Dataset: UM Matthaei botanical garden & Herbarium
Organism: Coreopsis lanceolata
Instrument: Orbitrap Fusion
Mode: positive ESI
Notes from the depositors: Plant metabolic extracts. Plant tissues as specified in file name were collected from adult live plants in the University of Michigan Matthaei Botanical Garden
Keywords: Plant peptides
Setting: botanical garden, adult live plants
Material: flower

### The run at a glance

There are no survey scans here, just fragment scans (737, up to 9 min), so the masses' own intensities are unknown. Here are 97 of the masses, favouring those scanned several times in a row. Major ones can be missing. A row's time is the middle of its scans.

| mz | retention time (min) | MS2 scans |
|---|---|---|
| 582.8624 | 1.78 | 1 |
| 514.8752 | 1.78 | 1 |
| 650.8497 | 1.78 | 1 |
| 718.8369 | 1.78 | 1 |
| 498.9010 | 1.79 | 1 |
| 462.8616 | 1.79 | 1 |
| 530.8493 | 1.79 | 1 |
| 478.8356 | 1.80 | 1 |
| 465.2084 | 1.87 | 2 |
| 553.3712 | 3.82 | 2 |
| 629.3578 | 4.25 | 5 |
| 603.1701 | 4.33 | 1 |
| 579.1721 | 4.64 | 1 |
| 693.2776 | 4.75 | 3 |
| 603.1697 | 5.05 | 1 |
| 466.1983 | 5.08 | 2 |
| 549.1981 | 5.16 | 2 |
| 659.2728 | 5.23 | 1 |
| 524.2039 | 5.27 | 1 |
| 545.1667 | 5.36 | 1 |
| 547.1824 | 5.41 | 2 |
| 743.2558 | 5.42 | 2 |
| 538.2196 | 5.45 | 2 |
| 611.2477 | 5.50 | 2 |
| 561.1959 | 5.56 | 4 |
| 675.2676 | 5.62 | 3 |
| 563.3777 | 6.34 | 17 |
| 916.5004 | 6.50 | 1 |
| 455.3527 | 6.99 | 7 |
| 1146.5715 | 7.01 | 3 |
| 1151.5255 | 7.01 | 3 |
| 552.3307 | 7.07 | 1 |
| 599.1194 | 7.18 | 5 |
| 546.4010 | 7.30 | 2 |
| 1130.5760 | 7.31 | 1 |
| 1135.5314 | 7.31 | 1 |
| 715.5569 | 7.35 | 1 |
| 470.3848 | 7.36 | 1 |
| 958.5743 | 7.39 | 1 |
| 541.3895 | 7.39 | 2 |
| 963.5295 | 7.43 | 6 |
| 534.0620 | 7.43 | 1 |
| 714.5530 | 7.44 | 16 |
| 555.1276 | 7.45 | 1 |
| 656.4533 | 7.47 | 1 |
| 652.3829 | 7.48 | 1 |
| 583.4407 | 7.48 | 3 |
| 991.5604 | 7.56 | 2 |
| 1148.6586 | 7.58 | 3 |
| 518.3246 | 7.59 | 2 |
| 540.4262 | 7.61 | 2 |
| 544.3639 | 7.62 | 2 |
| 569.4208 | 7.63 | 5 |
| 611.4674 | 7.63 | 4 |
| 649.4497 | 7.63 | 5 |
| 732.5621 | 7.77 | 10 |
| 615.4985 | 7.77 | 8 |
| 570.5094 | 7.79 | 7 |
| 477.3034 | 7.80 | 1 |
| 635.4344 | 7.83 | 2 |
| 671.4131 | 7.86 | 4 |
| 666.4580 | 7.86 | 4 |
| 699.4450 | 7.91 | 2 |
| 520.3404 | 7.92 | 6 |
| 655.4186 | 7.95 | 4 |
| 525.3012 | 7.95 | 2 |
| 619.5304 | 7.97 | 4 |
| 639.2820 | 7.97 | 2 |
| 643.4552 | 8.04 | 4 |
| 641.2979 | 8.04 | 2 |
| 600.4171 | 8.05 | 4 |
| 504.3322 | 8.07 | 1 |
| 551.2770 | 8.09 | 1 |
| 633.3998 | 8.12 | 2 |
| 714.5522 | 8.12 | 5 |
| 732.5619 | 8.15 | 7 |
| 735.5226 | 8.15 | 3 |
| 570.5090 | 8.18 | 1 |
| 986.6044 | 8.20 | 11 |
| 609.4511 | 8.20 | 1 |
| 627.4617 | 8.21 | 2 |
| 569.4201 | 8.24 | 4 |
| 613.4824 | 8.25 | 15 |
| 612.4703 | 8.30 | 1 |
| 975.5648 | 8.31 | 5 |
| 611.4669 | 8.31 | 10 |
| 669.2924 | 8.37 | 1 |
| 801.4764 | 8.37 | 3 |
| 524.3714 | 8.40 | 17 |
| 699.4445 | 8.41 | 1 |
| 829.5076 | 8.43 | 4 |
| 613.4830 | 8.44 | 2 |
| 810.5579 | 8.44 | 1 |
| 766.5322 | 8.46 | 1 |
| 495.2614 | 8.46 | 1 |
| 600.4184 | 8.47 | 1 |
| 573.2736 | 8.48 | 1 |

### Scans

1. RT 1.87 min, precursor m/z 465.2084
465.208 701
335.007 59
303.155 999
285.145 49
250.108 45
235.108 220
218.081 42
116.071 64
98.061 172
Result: [M+H]+ of C19H32N2O11; a weak lead is COC1=C(NC(CCC(N)=O)COC2OC(CO)C(O)C(O)C2O)CC(O)(CO)CC1=O or something close to it. Estimated probability 0.51.
Peaks: m/z 465.208 C19H33N2O11+ precursor | m/z 303.155 C13H23N2O6+ | m/z 285.145 C13H21N2O5+ | m/z 250.108 C13H16NO4+ | m/z 235.108 C12H15N2O3+ | m/z 218.081 C12H12NO3+ | m/z 116.071 C5H10NO2+ | m/z 98.061 C5H8NO+
Structure candidates for C19H32N2O11 [M+H]+, most likely first: COC1=C(NC(CCC(N)=O)COC2OC(CO)C(O)C(O)C2O)CC(O)(CO)CC1=O 38% | COC1=C(NC(CCC(N)=O)COC2C(CO)OC(O)C(O)C2O)CC(O)(CO)CC1=O 18% | COC1=C(NC(CO)CCC(N)=O)CC(CO)(OC2C(CO)OC(O)C(O)C2O)CC1=O 3% | other 41%

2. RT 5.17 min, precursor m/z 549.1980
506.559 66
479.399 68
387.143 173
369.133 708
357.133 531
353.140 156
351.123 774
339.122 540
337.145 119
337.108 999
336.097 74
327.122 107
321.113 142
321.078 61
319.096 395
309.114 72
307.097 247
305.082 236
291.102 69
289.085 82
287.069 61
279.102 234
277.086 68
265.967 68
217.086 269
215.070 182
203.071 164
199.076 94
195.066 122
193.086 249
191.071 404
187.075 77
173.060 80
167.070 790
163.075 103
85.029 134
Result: [M+H]+ of C27H32O12; a weak lead is COc1cc(C2Oc3c(OC)cc(C=CC=O)cc3C2COC2OC(CO)C(O)C(O)C2O)cc(OC)c1O or something close to it. Estimated probability 0.51. Class: 2-arylbenzofuran flavonoids.
Peaks: m/z 387.143 C21H23O7+ | m/z 369.133 C21H21O6+ | m/z 357.133 C20H21O6+ | m/z 353.140 C21H21O5+ | m/z 351.123 C21H19O5+ | m/z 339.122 C20H19O5+ | m/z 337.145 C21H21O4+ | m/z 337.108 C20H17O5+ | m/z 327.122 C19H19O5+ | m/z 321.113 C20H17O4+ | m/z 309.114 C19H17O4+ | m/z 307.097 C19H15O4+ | m/z 291.102 C19H15O3+ | m/z 289.085 C19H13O3+ | m/z 287.069 C19H11O3+ | m/z 279.102 C18H15O3+ | m/z 277.086 C18H13O3+ | m/z 217.086 C13H13O3+ | m/z 215.070 C13H11O3+ | m/z 203.071 C12H11O3+ | m/z 199.076 C13H11O2+ | m/z 195.066 C10H11O4+ | m/z 193.086 C11H13O3+ | m/z 191.071 C11H11O3+ | m/z 187.075 C12H11O2+ | m/z 173.060 C11H9O2+ | m/z 167.070 C9H11O3+ | m/z 163.075 C10H11O2+ | m/z 85.029 C4H5O2+
Structure candidates for C27H32O12 [M+H]+, most likely first: COc1cc(C2Oc3c(OC)cc(C=CC=O)cc3C2COC2OC(CO)C(O)C(O)C2O)cc(OC)c1O 29% | other 71%

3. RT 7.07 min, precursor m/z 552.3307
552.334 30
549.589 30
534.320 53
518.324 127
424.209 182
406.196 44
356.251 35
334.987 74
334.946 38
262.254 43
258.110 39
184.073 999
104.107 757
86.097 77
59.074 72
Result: A weak lead: LPC 18:2;O2, C26H50NO9P, [M+H]+. Estimated probability 0.90.
Peaks: m/z 552.334 C26H51NO9P+ precursor | m/z 534.320 C26H49NO8P+ (loss of H2O) | m/z 424.209 C18H35NO8P+ | m/z 262.254 C18H32N+ | m/z 184.073 C5H15NO4P+ | m/z 104.107 C5H14NO+ | m/z 86.097 C5H12N+

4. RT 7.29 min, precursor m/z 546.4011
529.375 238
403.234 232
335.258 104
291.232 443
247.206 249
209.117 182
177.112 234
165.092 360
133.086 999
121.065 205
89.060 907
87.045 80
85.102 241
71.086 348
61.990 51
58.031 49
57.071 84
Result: [M+NH4]+ of C29H52O8; a weak lead is CCCCCCCCCc1ccc(OCCOCCOCCOCCOCCOCCOCCO)cc1 or something close to it. Estimated probability 0.52. Class: Benzene and substituted derivatives.
Peaks: m/z 529.375 C29H53O8+ (loss of NH3) | m/z 403.234 C20H35O8+ | m/z 291.232 C19H31O2+ | m/z 247.206 C17H27O+ | m/z 209.117 C12H17O3+ | m/z 165.092 C10H13O2+ | m/z 121.065 C8H9O+ | m/z 87.045 C4H7O2+ | m/z 85.102 C6H13+ | m/z 71.086 C5H11+ | m/z 57.071 C4H9+
Structure candidates for C29H52O8 [M+NH4]+, most likely first: CCCCCCCCCc1ccc(OCCOCCOCCOCCOCCOCCOCCO)cc1 22% | CCCCCCC(C)(C)c1ccc(OCCOCCOCCOCCOCCOCCOCCO)cc1 18% | other 60%

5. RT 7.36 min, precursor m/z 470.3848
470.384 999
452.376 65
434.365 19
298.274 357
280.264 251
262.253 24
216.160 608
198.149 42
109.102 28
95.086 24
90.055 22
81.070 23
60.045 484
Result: A weak lead: Cer 27:2;O4, C27H51NO5, [M+H]+. Estimated probability 0.58.
Peaks: m/z 470.384 C27H52NO5+ precursor | m/z 452.376 C27H50NO4+ (loss of H2O) | m/z 298.274 C18H36NO2+ | m/z 280.264 C18H34NO+ | m/z 216.160 C11H22NO3+ | m/z 198.149 C11H20NO2+ | m/z 109.102 C8H13+ | m/z 60.045 C2H6NO+

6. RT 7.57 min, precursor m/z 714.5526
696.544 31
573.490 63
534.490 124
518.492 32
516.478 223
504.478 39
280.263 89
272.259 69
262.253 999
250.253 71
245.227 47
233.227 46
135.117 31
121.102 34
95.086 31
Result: A weak lead: HexCer 34:2;O3, C40H75NO9, [M+H]+. Estimated probability 0.63.
Peaks: m/z 573.490 C37H65O4+ | m/z 534.490 C34H64NO3+ | m/z 516.478 C34H62NO2+ | m/z 280.263 C18H34NO+ | m/z 272.259 C16H34NO2+ | m/z 262.253 C18H32N+ | m/z 250.253 C17H32N+ | m/z 245.227 C18H29+ | m/z 233.227 C17H29+

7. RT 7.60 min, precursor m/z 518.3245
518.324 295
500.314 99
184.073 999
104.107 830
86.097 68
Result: [M+H]+ of LPC 18:3, C26H48NO7P (rule-based lipid annotation). The chain is known only by its carbons and double bonds.
Peaks: m/z 518.324 C26H49NO7P+ precursor | m/z 500.314 C26H47NO6P+ (loss of H2O) | m/z 184.073 C5H15NO4P+ | m/z 104.107 C5H14NO+ | m/z 86.097 C5H12N+

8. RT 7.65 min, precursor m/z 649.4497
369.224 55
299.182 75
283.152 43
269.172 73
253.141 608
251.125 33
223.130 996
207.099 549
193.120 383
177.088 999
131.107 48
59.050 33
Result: Likely formula C32H66O11 ([M+Na]+, ion C32H66NaO11+). Another ion of the same compound would help confirm this. Estimated probability 0.80.
Peaks: m/z 299.182 C14H28NaO5+ | m/z 269.172 C13H26NaO4+ | m/z 131.107 C7H15O2+

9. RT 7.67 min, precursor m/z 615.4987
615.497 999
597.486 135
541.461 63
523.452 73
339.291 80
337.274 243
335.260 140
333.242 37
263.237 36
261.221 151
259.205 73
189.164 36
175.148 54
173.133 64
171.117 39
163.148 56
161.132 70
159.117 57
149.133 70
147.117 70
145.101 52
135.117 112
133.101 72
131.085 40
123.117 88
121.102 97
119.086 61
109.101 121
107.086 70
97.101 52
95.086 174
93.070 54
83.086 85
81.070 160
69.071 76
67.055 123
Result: Likely formula C39H66O5 ([M+H]+, ion C39H67O5+). Estimated probability 0.96. Class: Glycerolipids.
Peaks: m/z 615.497 C39H67O5+ precursor | m/z 597.486 C39H65O4+ (loss of H2O) | m/z 541.461 C36H61O3+ (loss of C3H6O2) | m/z 523.452 C36H59O2+ (loss of C3H8O3) | m/z 339.291 C21H39O3+ | m/z 337.274 C21H37O3+ | m/z 335.260 C21H35O3+ | m/z 333.242 C21H33O3+ | m/z 263.237 C18H31O+ | m/z 261.221 C18H29O+ | m/z 259.205 C18H27O+ | m/z 189.164 C14H21+ | m/z 175.148 C13H19+ | m/z 173.133 C13H17+ | m/z 171.117 C13H15+ | m/z 163.148 C12H19+ | m/z 161.132 C12H17+ | m/z 159.117 C12H15+ | m/z 149.133 C11H17+ | m/z 147.117 C11H15+ | m/z 145.101 C11H13+ | m/z 135.117 C10H15+ | m/z 133.101 C10H13+ | m/z 131.085 C10H11+ | m/z 123.117 C9H15+ | m/z 121.102 C9H13+ | m/z 119.086 C9H11+ | m/z 109.101 C8H13+ | m/z 107.086 C8H11+ | m/z 97.101 C7H13+ | m/z 95.086 C7H11+ | m/z 93.070 C7H9+ | m/z 83.086 C6H11+ | m/z 81.070 C6H9+ | m/z 69.071 C5H9+ | m/z 67.055 C5H7+

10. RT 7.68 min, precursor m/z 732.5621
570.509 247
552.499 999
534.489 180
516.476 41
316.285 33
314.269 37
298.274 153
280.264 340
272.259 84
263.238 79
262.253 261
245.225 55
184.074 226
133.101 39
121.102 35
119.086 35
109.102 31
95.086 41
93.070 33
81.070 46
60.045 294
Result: Likely formula C40H77NO10 ([M+H]+, ion C40H78NO10+). Estimated probability 0.99. Class: Sphingolipids.
Peaks: m/z 570.509 C34H68NO5+ | m/z 552.499 C34H66NO4+ | m/z 534.489 C34H64NO3+ | m/z 298.274 C18H36NO2+ | m/z 280.264 C18H34NO+ | m/z 272.259 C16H34NO2+ | m/z 263.238 C18H31O+ | m/z 262.253 C18H32N+ | m/z 245.225 C18H29+ | m/z 95.086 C7H11+ | m/z 81.070 C6H9+ | m/z 60.045 C2H6NO+

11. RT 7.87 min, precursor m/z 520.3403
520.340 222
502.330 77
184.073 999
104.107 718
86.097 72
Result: Fragments are those of a lysophosphatidylcholine. Mass fits LPC 18:2, C26H50NO7P, as [M+H]+. Double-bond position and branching are not determined.
Peaks: m/z 520.340 C26H51NO7P+ precursor | m/z 502.330 C26H49NO6P+ (loss of H2O) | m/z 184.073 C5H15NO4P+ | m/z 104.107 C5H14NO+ | m/z 86.097 C5H12N+

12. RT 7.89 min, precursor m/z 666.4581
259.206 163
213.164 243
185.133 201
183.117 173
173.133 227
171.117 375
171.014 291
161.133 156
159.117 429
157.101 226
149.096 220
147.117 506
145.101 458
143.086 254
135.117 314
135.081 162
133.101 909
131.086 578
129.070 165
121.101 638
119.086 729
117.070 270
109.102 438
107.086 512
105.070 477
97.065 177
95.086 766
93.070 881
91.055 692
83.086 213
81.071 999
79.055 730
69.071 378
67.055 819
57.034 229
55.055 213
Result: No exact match. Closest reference: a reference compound, CC(=CCCC(C)C1CC(O)C2(C)C3CCC4C(C)(C)C(OC5OCC(O)C(O)C5O)CCC45CC35CC(O)C12C)C(=O)O ([M+NH4]+ 638.4263), shifted by +28.0313 (+C2H4). So [M+NH4]+ of C37H60O9. The scaffold is a hypothesis.
Peaks: m/z 213.164 C16H21+ | m/z 185.133 C14H17+ | m/z 183.117 C14H15+ | m/z 173.133 C13H17+ | m/z 171.117 C13H15+ | m/z 161.133 C12H17+ | m/z 159.117 C12H15+ | m/z 157.101 C12H13+ | m/z 149.096 C10H13O+ | m/z 147.117 C11H15+ | m/z 145.101 C11H13+ | m/z 143.086 C11H11+ | m/z 135.117 C10H15+ | m/z 133.101 C10H13+ | m/z 131.086 C10H11+ | m/z 129.070 C10H9+ | m/z 121.101 C9H13+ | m/z 119.086 C9H11+ | m/z 117.070 C9H9+ | m/z 109.102 C8H13+ | m/z 107.086 C8H11+ | m/z 105.070 C8H9+ | m/z 97.065 C6H9O+ | m/z 95.086 C7H11+ | m/z 93.070 C7H9+ | m/z 91.055 C7H7+ | m/z 83.086 C6H11+ | m/z 81.071 C6H9+ | m/z 79.055 C6H7+ | m/z 69.071 C5H9+ | m/z 67.055 C5H7+ | m/z 55.055 C4H7+

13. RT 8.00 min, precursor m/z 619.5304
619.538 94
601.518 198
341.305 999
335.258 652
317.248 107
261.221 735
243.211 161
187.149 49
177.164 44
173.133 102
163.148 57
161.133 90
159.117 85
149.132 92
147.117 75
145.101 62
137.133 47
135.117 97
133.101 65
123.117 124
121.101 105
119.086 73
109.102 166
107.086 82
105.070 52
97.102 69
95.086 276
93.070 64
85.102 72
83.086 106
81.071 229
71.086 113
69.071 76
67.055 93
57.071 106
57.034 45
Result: Likely formula C39H70O5 ([M+H]+, ion C39H71O5+). Estimated probability 1.00. Class: Glycerolipids.
Peaks: m/z 601.518 C39H69O4+ (loss of H2O) | m/z 341.305 C21H41O3+ | m/z 335.258 C21H35O3+ | m/z 317.248 C21H33O2+ | m/z 261.221 C18H29O+ | m/z 243.211 C18H27+ | m/z 187.149 C14H19+ | m/z 177.164 C13H21+ | m/z 173.133 C13H17+ | m/z 163.148 C12H19+ | m/z 161.133 C12H17+ | m/z 159.117 C12H15+ | m/z 149.132 C11H17+ | m/z 147.117 C11H15+ | m/z 145.101 C11H13+ | m/z 137.133 C10H17+ | m/z 135.117 C10H15+ | m/z 133.101 C10H13+ | m/z 123.117 C9H15+ | m/z 121.101 C9H13+ | m/z 119.086 C9H11+ | m/z 109.102 C8H13+ | m/z 107.086 C8H11+ | m/z 105.070 C8H9+ | m/z 97.102 C7H13+ | m/z 95.086 C7H11+ | m/z 93.070 C7H9+ | m/z 85.102 C6H13+ | m/z 83.086 C6H11+ | m/z 81.071 C6H9+ | m/z 71.086 C5H11+ | m/z 69.071 C5H9+ | m/z 67.055 C5H7+ | m/z 57.071 C4H9+ | m/z 57.034 C3H5O+

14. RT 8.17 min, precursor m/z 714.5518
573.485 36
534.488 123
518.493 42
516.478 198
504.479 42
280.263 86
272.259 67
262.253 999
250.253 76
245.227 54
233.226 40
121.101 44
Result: A weak lead: HexCer 34:2;O3, C40H75NO9, [M+H]+. Estimated probability 0.63.
Peaks: m/z 534.488 C34H64NO3+ | m/z 518.493 C34H64NO2+ | m/z 516.478 C34H62NO2+ | m/z 504.479 C33H62NO2+ | m/z 280.263 C18H34NO+ | m/z 272.259 C16H34NO2+ | m/z 262.253 C18H32N+ | m/z 250.253 C17H32N+ | m/z 245.227 C18H29+ | m/z 233.226 C17H29+ | m/z 121.101 C9H13+

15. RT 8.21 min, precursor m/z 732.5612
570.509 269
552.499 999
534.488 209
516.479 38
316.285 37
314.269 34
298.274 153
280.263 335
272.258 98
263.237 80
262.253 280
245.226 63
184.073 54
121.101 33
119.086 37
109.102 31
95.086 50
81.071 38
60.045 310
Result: Likely formula C40H77NO10 ([M+H]+, ion C40H78NO10+). Estimated probability 0.99. Class: Sphingolipids.
Peaks: m/z 570.509 C34H68NO5+ | m/z 552.499 C34H66NO4+ | m/z 534.488 C34H64NO3+ | m/z 298.274 C18H36NO2+ | m/z 280.263 C18H34NO+ | m/z 272.258 C16H34NO2+ | m/z 263.237 C18H31O+ | m/z 262.253 C18H32N+ | m/z 245.226 C18H29+ | m/z 95.086 C7H11+ | m/z 60.045 C2H6NO+

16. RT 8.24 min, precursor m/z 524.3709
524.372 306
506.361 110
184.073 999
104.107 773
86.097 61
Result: Level 3: LPC 18:0 | C26H54NO7P | [M+H]+.
Peaks: m/z 524.372 C26H55NO7P+ precursor | m/z 506.361 C26H53NO6P+ (loss of H2O) | m/z 184.073 C5H15NO4P+ | m/z 104.107 C5H14NO+ | m/z 86.097 C5H12N+

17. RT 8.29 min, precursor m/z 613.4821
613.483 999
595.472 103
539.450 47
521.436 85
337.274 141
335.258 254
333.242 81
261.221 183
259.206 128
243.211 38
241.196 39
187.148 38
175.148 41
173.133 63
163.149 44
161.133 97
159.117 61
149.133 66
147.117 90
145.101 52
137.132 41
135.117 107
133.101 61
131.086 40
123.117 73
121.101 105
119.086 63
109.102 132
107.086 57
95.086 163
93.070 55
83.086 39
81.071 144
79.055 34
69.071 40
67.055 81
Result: Likely formula C39H64O5 ([M+H]+, ion C39H65O5+). Estimated probability 0.98. Class: Glycerolipids.
Peaks: m/z 613.483 C39H65O5+ precursor | m/z 595.472 C39H63O4+ (loss of H2O) | m/z 521.436 C36H57O2+ (loss of C3H8O3) | m/z 337.274 C21H37O3+ | m/z 335.258 C21H35O3+ | m/z 333.242 C21H33O3+ | m/z 261.221 C18H29O+ | m/z 259.206 C18H27O+ | m/z 243.211 C18H27+ | m/z 241.196 C18H25+ | m/z 187.148 C14H19+ | m/z 175.148 C13H19+ | m/z 173.133 C13H17+ | m/z 163.149 C12H19+ | m/z 161.133 C12H17+ | m/z 159.117 C12H15+ | m/z 149.133 C11H17+ | m/z 147.117 C11H15+ | m/z 145.101 C11H13+ | m/z 137.132 C10H17+ | m/z 135.117 C10H15+ | m/z 133.101 C10H13+ | m/z 131.086 C10H11+ | m/z 123.117 C9H15+ | m/z 121.101 C9H13+ | m/z 119.086 C9H11+ | m/z 109.102 C8H13+ | m/z 107.086 C8H11+ | m/z 95.086 C7H11+ | m/z 93.070 C7H9+ | m/z 83.086 C6H11+ | m/z 81.071 C6H9+ | m/z 79.055 C6H7+ | m/z 69.071 C5H9+ | m/z 67.055 C5H7+

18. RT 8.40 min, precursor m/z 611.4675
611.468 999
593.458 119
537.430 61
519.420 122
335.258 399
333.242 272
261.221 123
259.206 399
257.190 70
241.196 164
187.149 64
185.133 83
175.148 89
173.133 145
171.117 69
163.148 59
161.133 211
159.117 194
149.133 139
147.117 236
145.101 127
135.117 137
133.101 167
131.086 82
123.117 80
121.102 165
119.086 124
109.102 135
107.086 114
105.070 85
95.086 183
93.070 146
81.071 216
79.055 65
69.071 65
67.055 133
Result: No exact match. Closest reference: DG 36:6 ([M+H]+ 613.4827), shifted by -2.0157 (-H2). Likely C39H62O5, observed as [M+H]+. Suggests two fewer hydrogens (one more ring or double bond). The scaffold is a hypothesis.
Peaks: m/z 611.468 C39H63O5+ precursor | m/z 335.258 C21H35O3+ | m/z 333.242 C21H33O3+ | m/z 261.221 C18H29O+ | m/z 259.206 C18H27O+ | m/z 257.190 C18H25O+ | m/z 187.149 C14H19+ | m/z 185.133 C14H17+ | m/z 175.148 C13H19+ | m/z 173.133 C13H17+ | m/z 171.117 C13H15+ | m/z 163.148 C12H19+ | m/z 161.133 C12H17+ | m/z 159.117 C12H15+ | m/z 149.133 C11H17+ | m/z 147.117 C11H15+ | m/z 145.101 C11H13+ | m/z 135.117 C10H15+ | m/z 133.101 C10H13+ | m/z 131.086 C10H11+ | m/z 123.117 C9H15+ | m/z 121.102 C9H13+ | m/z 119.086 C9H11+ | m/z 109.102 C8H13+ | m/z 107.086 C8H11+ | m/z 105.070 C8H9+ | m/z 95.086 C7H11+ | m/z 93.070 C7H9+ | m/z 81.071 C6H9+ | m/z 79.055 C6H7+ | m/z 69.071 C5H9+ | m/z 67.055 C5H7+

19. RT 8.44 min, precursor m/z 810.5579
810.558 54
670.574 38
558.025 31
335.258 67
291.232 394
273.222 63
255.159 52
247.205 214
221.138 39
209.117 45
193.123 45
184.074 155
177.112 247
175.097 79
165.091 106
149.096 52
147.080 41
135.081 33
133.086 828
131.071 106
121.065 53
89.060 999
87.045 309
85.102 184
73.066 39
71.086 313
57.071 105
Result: [M+NH4]+ of C41H76O14; a weak lead is CCCCCCCCCc1ccc(OCCOCCOCCOCCOCCOCCOCCOCCOCCOCCOCCOCCOCCO)cc1 or something close to it. Estimated probability 0.52.
Peaks: m/z 810.558 C41H80NO14+ precursor | m/z 335.258 C21H35O3+ | m/z 291.232 C19H31O2+ | m/z 273.222 C19H29O+ | m/z 255.159 C14H23O4+ | m/z 247.205 C17H27O+ | m/z 209.117 C12H17O3+ | m/z 193.123 C12H17O2+ | m/z 177.112 C8H17O4+ | m/z 175.097 C8H15O4+ | m/z 165.091 C10H13O2+ | m/z 149.096 C10H13O+ | m/z 147.080 C10H11O+ | m/z 133.086 C6H13O3+ | m/z 131.071 C6H11O3+ | m/z 121.065 C8H9O+ | m/z 89.060 C4H9O2+ | m/z 87.045 C4H7O2+ | m/z 85.102 C6H13+ | m/z 71.086 C5H11+ | m/z 57.071 C4H9+
Structure candidates for C41H76O14 [M+NH4]+, most likely first: CCCCCCCCCc1ccc(OCCOCCOCCOCCOCCOCCOCCOCCOCCOCCOCCOCCOCCO)cc1 23% | CCCCCCC(C)(C)c1ccc(OCCOCCOCCOCCOCCOCCOCCOCCOCCOCCOCCOCCOCCO)cc1 5% | CCC(C)CCC(CC)c1ccc(OCCOCCOCCOCCOCCOCCOCCOCCOCCOCCOCCOCCOCCO)cc1 5% | CCCCCC(C)(CC)c1ccc(OCCOCCOCCOCCOCCOCCOCCOCCOCCOCCOCCOCCOCCO)cc1 3% | other 64%

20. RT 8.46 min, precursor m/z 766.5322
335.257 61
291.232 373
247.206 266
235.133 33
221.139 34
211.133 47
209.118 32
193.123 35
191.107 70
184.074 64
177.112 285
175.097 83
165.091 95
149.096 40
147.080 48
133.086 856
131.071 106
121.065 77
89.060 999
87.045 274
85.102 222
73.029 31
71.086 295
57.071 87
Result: [M+NH4]+ of C39H72O13; a weak lead is CCCCCCCCCc1ccc(OCCOCCOCCOCCOCCOCCOCCOCCOCCOCCOCCOCCO)cc1 or something close to it. Estimated probability 0.52.
Peaks: m/z 335.257 C21H35O3+ | m/z 291.232 C19H31O2+ | m/z 247.206 C17H27O+ | m/z 211.133 C12H19O3+ | m/z 191.107 C12H15O2+ | m/z 177.112 C8H17O4+ | m/z 175.097 C8H15O4+ | m/z 165.091 C10H13O2+ | m/z 149.096 C10H13O+ | m/z 147.080 C10H11O+ | m/z 133.086 C6H13O3+ | m/z 131.071 C6H11O3+ | m/z 121.065 C8H9O+ | m/z 89.060 C4H9O2+ | m/z 87.045 C4H7O2+ | m/z 85.102 C6H13+ | m/z 71.086 C5H11+ | m/z 57.071 C4H9+
Structure candidates for C39H72O13 [M+NH4]+, most likely first: CCCCCCCCCc1ccc(OCCOCCOCCOCCOCCOCCOCCOCCOCCOCCOCCOCCO)cc1 33% | CCCCCCC(C)(C)c1ccc(OCCOCCOCCOCCOCCOCCOCCOCCOCCOCCOCCOCCO)cc1 4% | other 63%

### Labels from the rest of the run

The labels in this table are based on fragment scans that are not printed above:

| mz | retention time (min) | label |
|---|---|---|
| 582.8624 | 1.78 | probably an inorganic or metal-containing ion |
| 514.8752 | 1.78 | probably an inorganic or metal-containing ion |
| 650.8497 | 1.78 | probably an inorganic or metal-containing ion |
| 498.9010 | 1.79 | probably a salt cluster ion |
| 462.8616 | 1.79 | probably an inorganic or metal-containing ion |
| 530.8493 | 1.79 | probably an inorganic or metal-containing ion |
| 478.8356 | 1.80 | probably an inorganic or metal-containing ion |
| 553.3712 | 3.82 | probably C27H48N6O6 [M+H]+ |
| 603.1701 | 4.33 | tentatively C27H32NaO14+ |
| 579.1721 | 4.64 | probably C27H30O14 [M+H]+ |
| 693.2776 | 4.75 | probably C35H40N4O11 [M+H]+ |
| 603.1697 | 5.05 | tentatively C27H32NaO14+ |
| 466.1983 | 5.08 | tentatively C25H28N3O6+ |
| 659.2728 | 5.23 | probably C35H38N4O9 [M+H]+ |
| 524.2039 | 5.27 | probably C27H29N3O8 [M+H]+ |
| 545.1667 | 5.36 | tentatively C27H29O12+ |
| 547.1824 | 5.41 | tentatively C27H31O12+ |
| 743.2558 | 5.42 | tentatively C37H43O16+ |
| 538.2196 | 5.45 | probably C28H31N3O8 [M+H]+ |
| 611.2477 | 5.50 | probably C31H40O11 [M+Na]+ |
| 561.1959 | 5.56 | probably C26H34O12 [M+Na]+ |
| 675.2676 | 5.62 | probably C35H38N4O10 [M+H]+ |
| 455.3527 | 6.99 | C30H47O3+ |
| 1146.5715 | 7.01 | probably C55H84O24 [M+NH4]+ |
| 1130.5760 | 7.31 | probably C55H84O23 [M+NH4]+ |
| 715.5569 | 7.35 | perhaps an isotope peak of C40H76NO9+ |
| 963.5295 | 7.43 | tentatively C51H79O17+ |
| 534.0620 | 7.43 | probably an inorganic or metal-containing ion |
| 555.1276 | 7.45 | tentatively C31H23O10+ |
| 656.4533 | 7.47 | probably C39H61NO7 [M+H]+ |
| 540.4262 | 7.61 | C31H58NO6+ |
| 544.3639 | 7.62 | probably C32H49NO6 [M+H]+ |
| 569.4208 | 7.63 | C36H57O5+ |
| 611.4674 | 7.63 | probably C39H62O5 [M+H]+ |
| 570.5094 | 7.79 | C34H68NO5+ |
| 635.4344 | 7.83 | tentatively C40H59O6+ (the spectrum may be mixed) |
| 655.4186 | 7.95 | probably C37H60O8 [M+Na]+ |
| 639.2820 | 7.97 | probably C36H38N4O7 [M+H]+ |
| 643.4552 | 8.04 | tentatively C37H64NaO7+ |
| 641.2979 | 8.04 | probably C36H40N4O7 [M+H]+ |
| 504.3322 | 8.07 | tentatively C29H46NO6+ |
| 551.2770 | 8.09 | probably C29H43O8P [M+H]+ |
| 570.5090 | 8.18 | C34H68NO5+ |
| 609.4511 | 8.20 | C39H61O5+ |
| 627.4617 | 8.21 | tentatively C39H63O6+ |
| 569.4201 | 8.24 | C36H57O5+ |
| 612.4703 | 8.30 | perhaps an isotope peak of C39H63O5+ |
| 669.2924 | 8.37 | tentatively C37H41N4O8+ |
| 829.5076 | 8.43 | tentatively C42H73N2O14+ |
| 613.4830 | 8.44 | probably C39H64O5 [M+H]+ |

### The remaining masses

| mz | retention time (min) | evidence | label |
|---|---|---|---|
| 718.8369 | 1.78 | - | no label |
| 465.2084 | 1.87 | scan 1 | tentatively COC1=C(NC(CCC(N)=O)COC2OC(CO)C(O)C(O)C2O)CC(O)(CO)CC1=O or an isomer, C19H32N2O11 [M+H]+ |
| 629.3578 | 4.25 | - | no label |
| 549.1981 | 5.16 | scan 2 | tentatively COc1cc(C2Oc3c(OC)cc(C=CC=O)cc3C2COC2OC(CO)C(O)C(O)C2O)cc(OC)c1O or an isomer, C27H32O12 [M+H]+ |
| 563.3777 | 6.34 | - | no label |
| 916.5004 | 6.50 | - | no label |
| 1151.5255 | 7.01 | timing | probably [M+Na]+ of the molecule that gives 1146.5715 (C55H84O24) |
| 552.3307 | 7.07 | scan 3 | tentatively LPC 18:2;O2, C26H50NO9P [M+H]+ |
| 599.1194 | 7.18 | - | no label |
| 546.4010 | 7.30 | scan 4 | tentatively CCCCCCCCCc1ccc(OCCOCCOCCOCCOCCOCCOCCO)cc1 or an isomer, C29H52O8 [M+NH4]+, usually a lab contaminant |
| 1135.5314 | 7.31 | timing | probably [M+Na]+ of the molecule that gives 1130.5760 (C55H84O23) |
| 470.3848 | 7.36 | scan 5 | tentatively Cer 27:2;O4, C27H51NO5 [M+H]+ |
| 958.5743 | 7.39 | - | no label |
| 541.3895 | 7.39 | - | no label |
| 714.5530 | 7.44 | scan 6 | tentatively HexCer 34:2;O3, C40H75NO9 [M+H]+ |
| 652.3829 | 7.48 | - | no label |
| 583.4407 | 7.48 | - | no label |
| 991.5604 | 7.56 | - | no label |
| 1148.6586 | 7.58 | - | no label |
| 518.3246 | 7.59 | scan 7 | LPC 18:3, C26H48NO7P [M+H]+ |
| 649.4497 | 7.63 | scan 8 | probably C32H66O11 [M+Na]+ |
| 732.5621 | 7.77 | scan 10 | probably C40H77NO10 [M+H]+ |
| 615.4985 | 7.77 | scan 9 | probably C39H66O5 [M+H]+ |
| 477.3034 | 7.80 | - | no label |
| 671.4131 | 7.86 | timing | probably [M+Na]+ of the molecule that gives 666.4580 (C37H60O9) |
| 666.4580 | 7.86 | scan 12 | probably C37H60O9 [M+NH4]+ |
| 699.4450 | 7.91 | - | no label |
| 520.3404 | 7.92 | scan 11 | LPC 18:2, C26H50NO7P [M+H]+ |
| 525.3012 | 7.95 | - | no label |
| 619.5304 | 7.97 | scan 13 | probably C39H70O5 [M+H]+ |
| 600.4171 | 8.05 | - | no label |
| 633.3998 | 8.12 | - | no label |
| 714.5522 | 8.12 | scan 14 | tentatively HexCer 34:2;O3, C40H75NO9 [M+H]+ |
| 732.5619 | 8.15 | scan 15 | probably C40H77NO10 [M+H]+ |
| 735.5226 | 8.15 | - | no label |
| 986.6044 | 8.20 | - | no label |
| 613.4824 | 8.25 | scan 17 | probably C39H64O5 [M+H]+ |
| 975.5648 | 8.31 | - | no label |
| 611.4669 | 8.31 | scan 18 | probably C39H62O5 [M+H]+ |
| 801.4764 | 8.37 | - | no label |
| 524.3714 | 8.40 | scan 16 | LPC 18:0, C26H54NO7P [M+H]+ |
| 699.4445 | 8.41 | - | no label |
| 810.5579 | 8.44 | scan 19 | tentatively CCCCCCCCCc1ccc(OCCOCCOCCOCCOCCOCCOCCOCCOCCOCCOCCOCCOCCO)cc1 or an isomer, C41H76O14 [M+NH4]+, usually a lab contaminant |
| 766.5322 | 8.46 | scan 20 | tentatively CCCCCCCCCc1ccc(OCCOCCOCCOCCOCCOCCOCCOCCOCCOCCOCCOCCO)cc1 or an isomer, C39H72O13 [M+NH4]+, usually a lab contaminant |
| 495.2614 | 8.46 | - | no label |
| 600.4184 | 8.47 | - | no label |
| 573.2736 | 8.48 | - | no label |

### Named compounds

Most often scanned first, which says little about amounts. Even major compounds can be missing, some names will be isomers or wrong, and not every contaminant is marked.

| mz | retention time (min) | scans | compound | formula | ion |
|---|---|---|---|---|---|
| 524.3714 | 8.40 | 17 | LPC 18:0 | C26H54NO7P | [M+H]+ |
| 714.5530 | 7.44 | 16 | tentatively HexCer 34:2;O3 | C40H75NO9 | [M+H]+ |
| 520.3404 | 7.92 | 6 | LPC 18:2 | C26H50NO7P | [M+H]+ |
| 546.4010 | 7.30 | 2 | tentatively CCCCCCCCCc1ccc(OCCOCCOCCOCCOCCOCCOCCO)cc1 or an isomer, usually a lab contaminant | C29H52O8 | [M+NH4]+ |
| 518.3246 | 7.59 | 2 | LPC 18:3 | C26H48NO7P | [M+H]+ |
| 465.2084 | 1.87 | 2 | tentatively COC1=C(NC(CCC(N)=O)COC2OC(CO)C(O)C(O)C2O)CC(O)(CO)CC1=O or an isomer | C19H32N2O11 | [M+H]+ |
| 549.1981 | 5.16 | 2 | tentatively COc1cc(C2Oc3c(OC)cc(C=CC=O)cc3C2COC2OC(CO)C(O)C(O)C2O)cc(OC)c1O or an isomer | C27H32O12 | [M+H]+ |
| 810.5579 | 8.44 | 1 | tentatively CCCCCCCCCc1ccc(OCCOCCOCCOCCOCCOCCOCCOCCOCCOCCOCCOCCOCCO)cc1 or an isomer, usually a lab contaminant | C41H76O14 | [M+NH4]+ |
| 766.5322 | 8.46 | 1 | tentatively CCCCCCCCCc1ccc(OCCOCCOCCOCCOCCOCCOCCOCCOCCOCCOCCOCCO)cc1 or an isomer, usually a lab contaminant | C39H72O13 | [M+NH4]+ |
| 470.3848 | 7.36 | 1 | tentatively Cer 27:2;O4 | C27H51NO5 | [M+H]+ |
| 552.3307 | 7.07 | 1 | tentatively LPC 18:2;O2 | C26H50NO9P | [M+H]+ |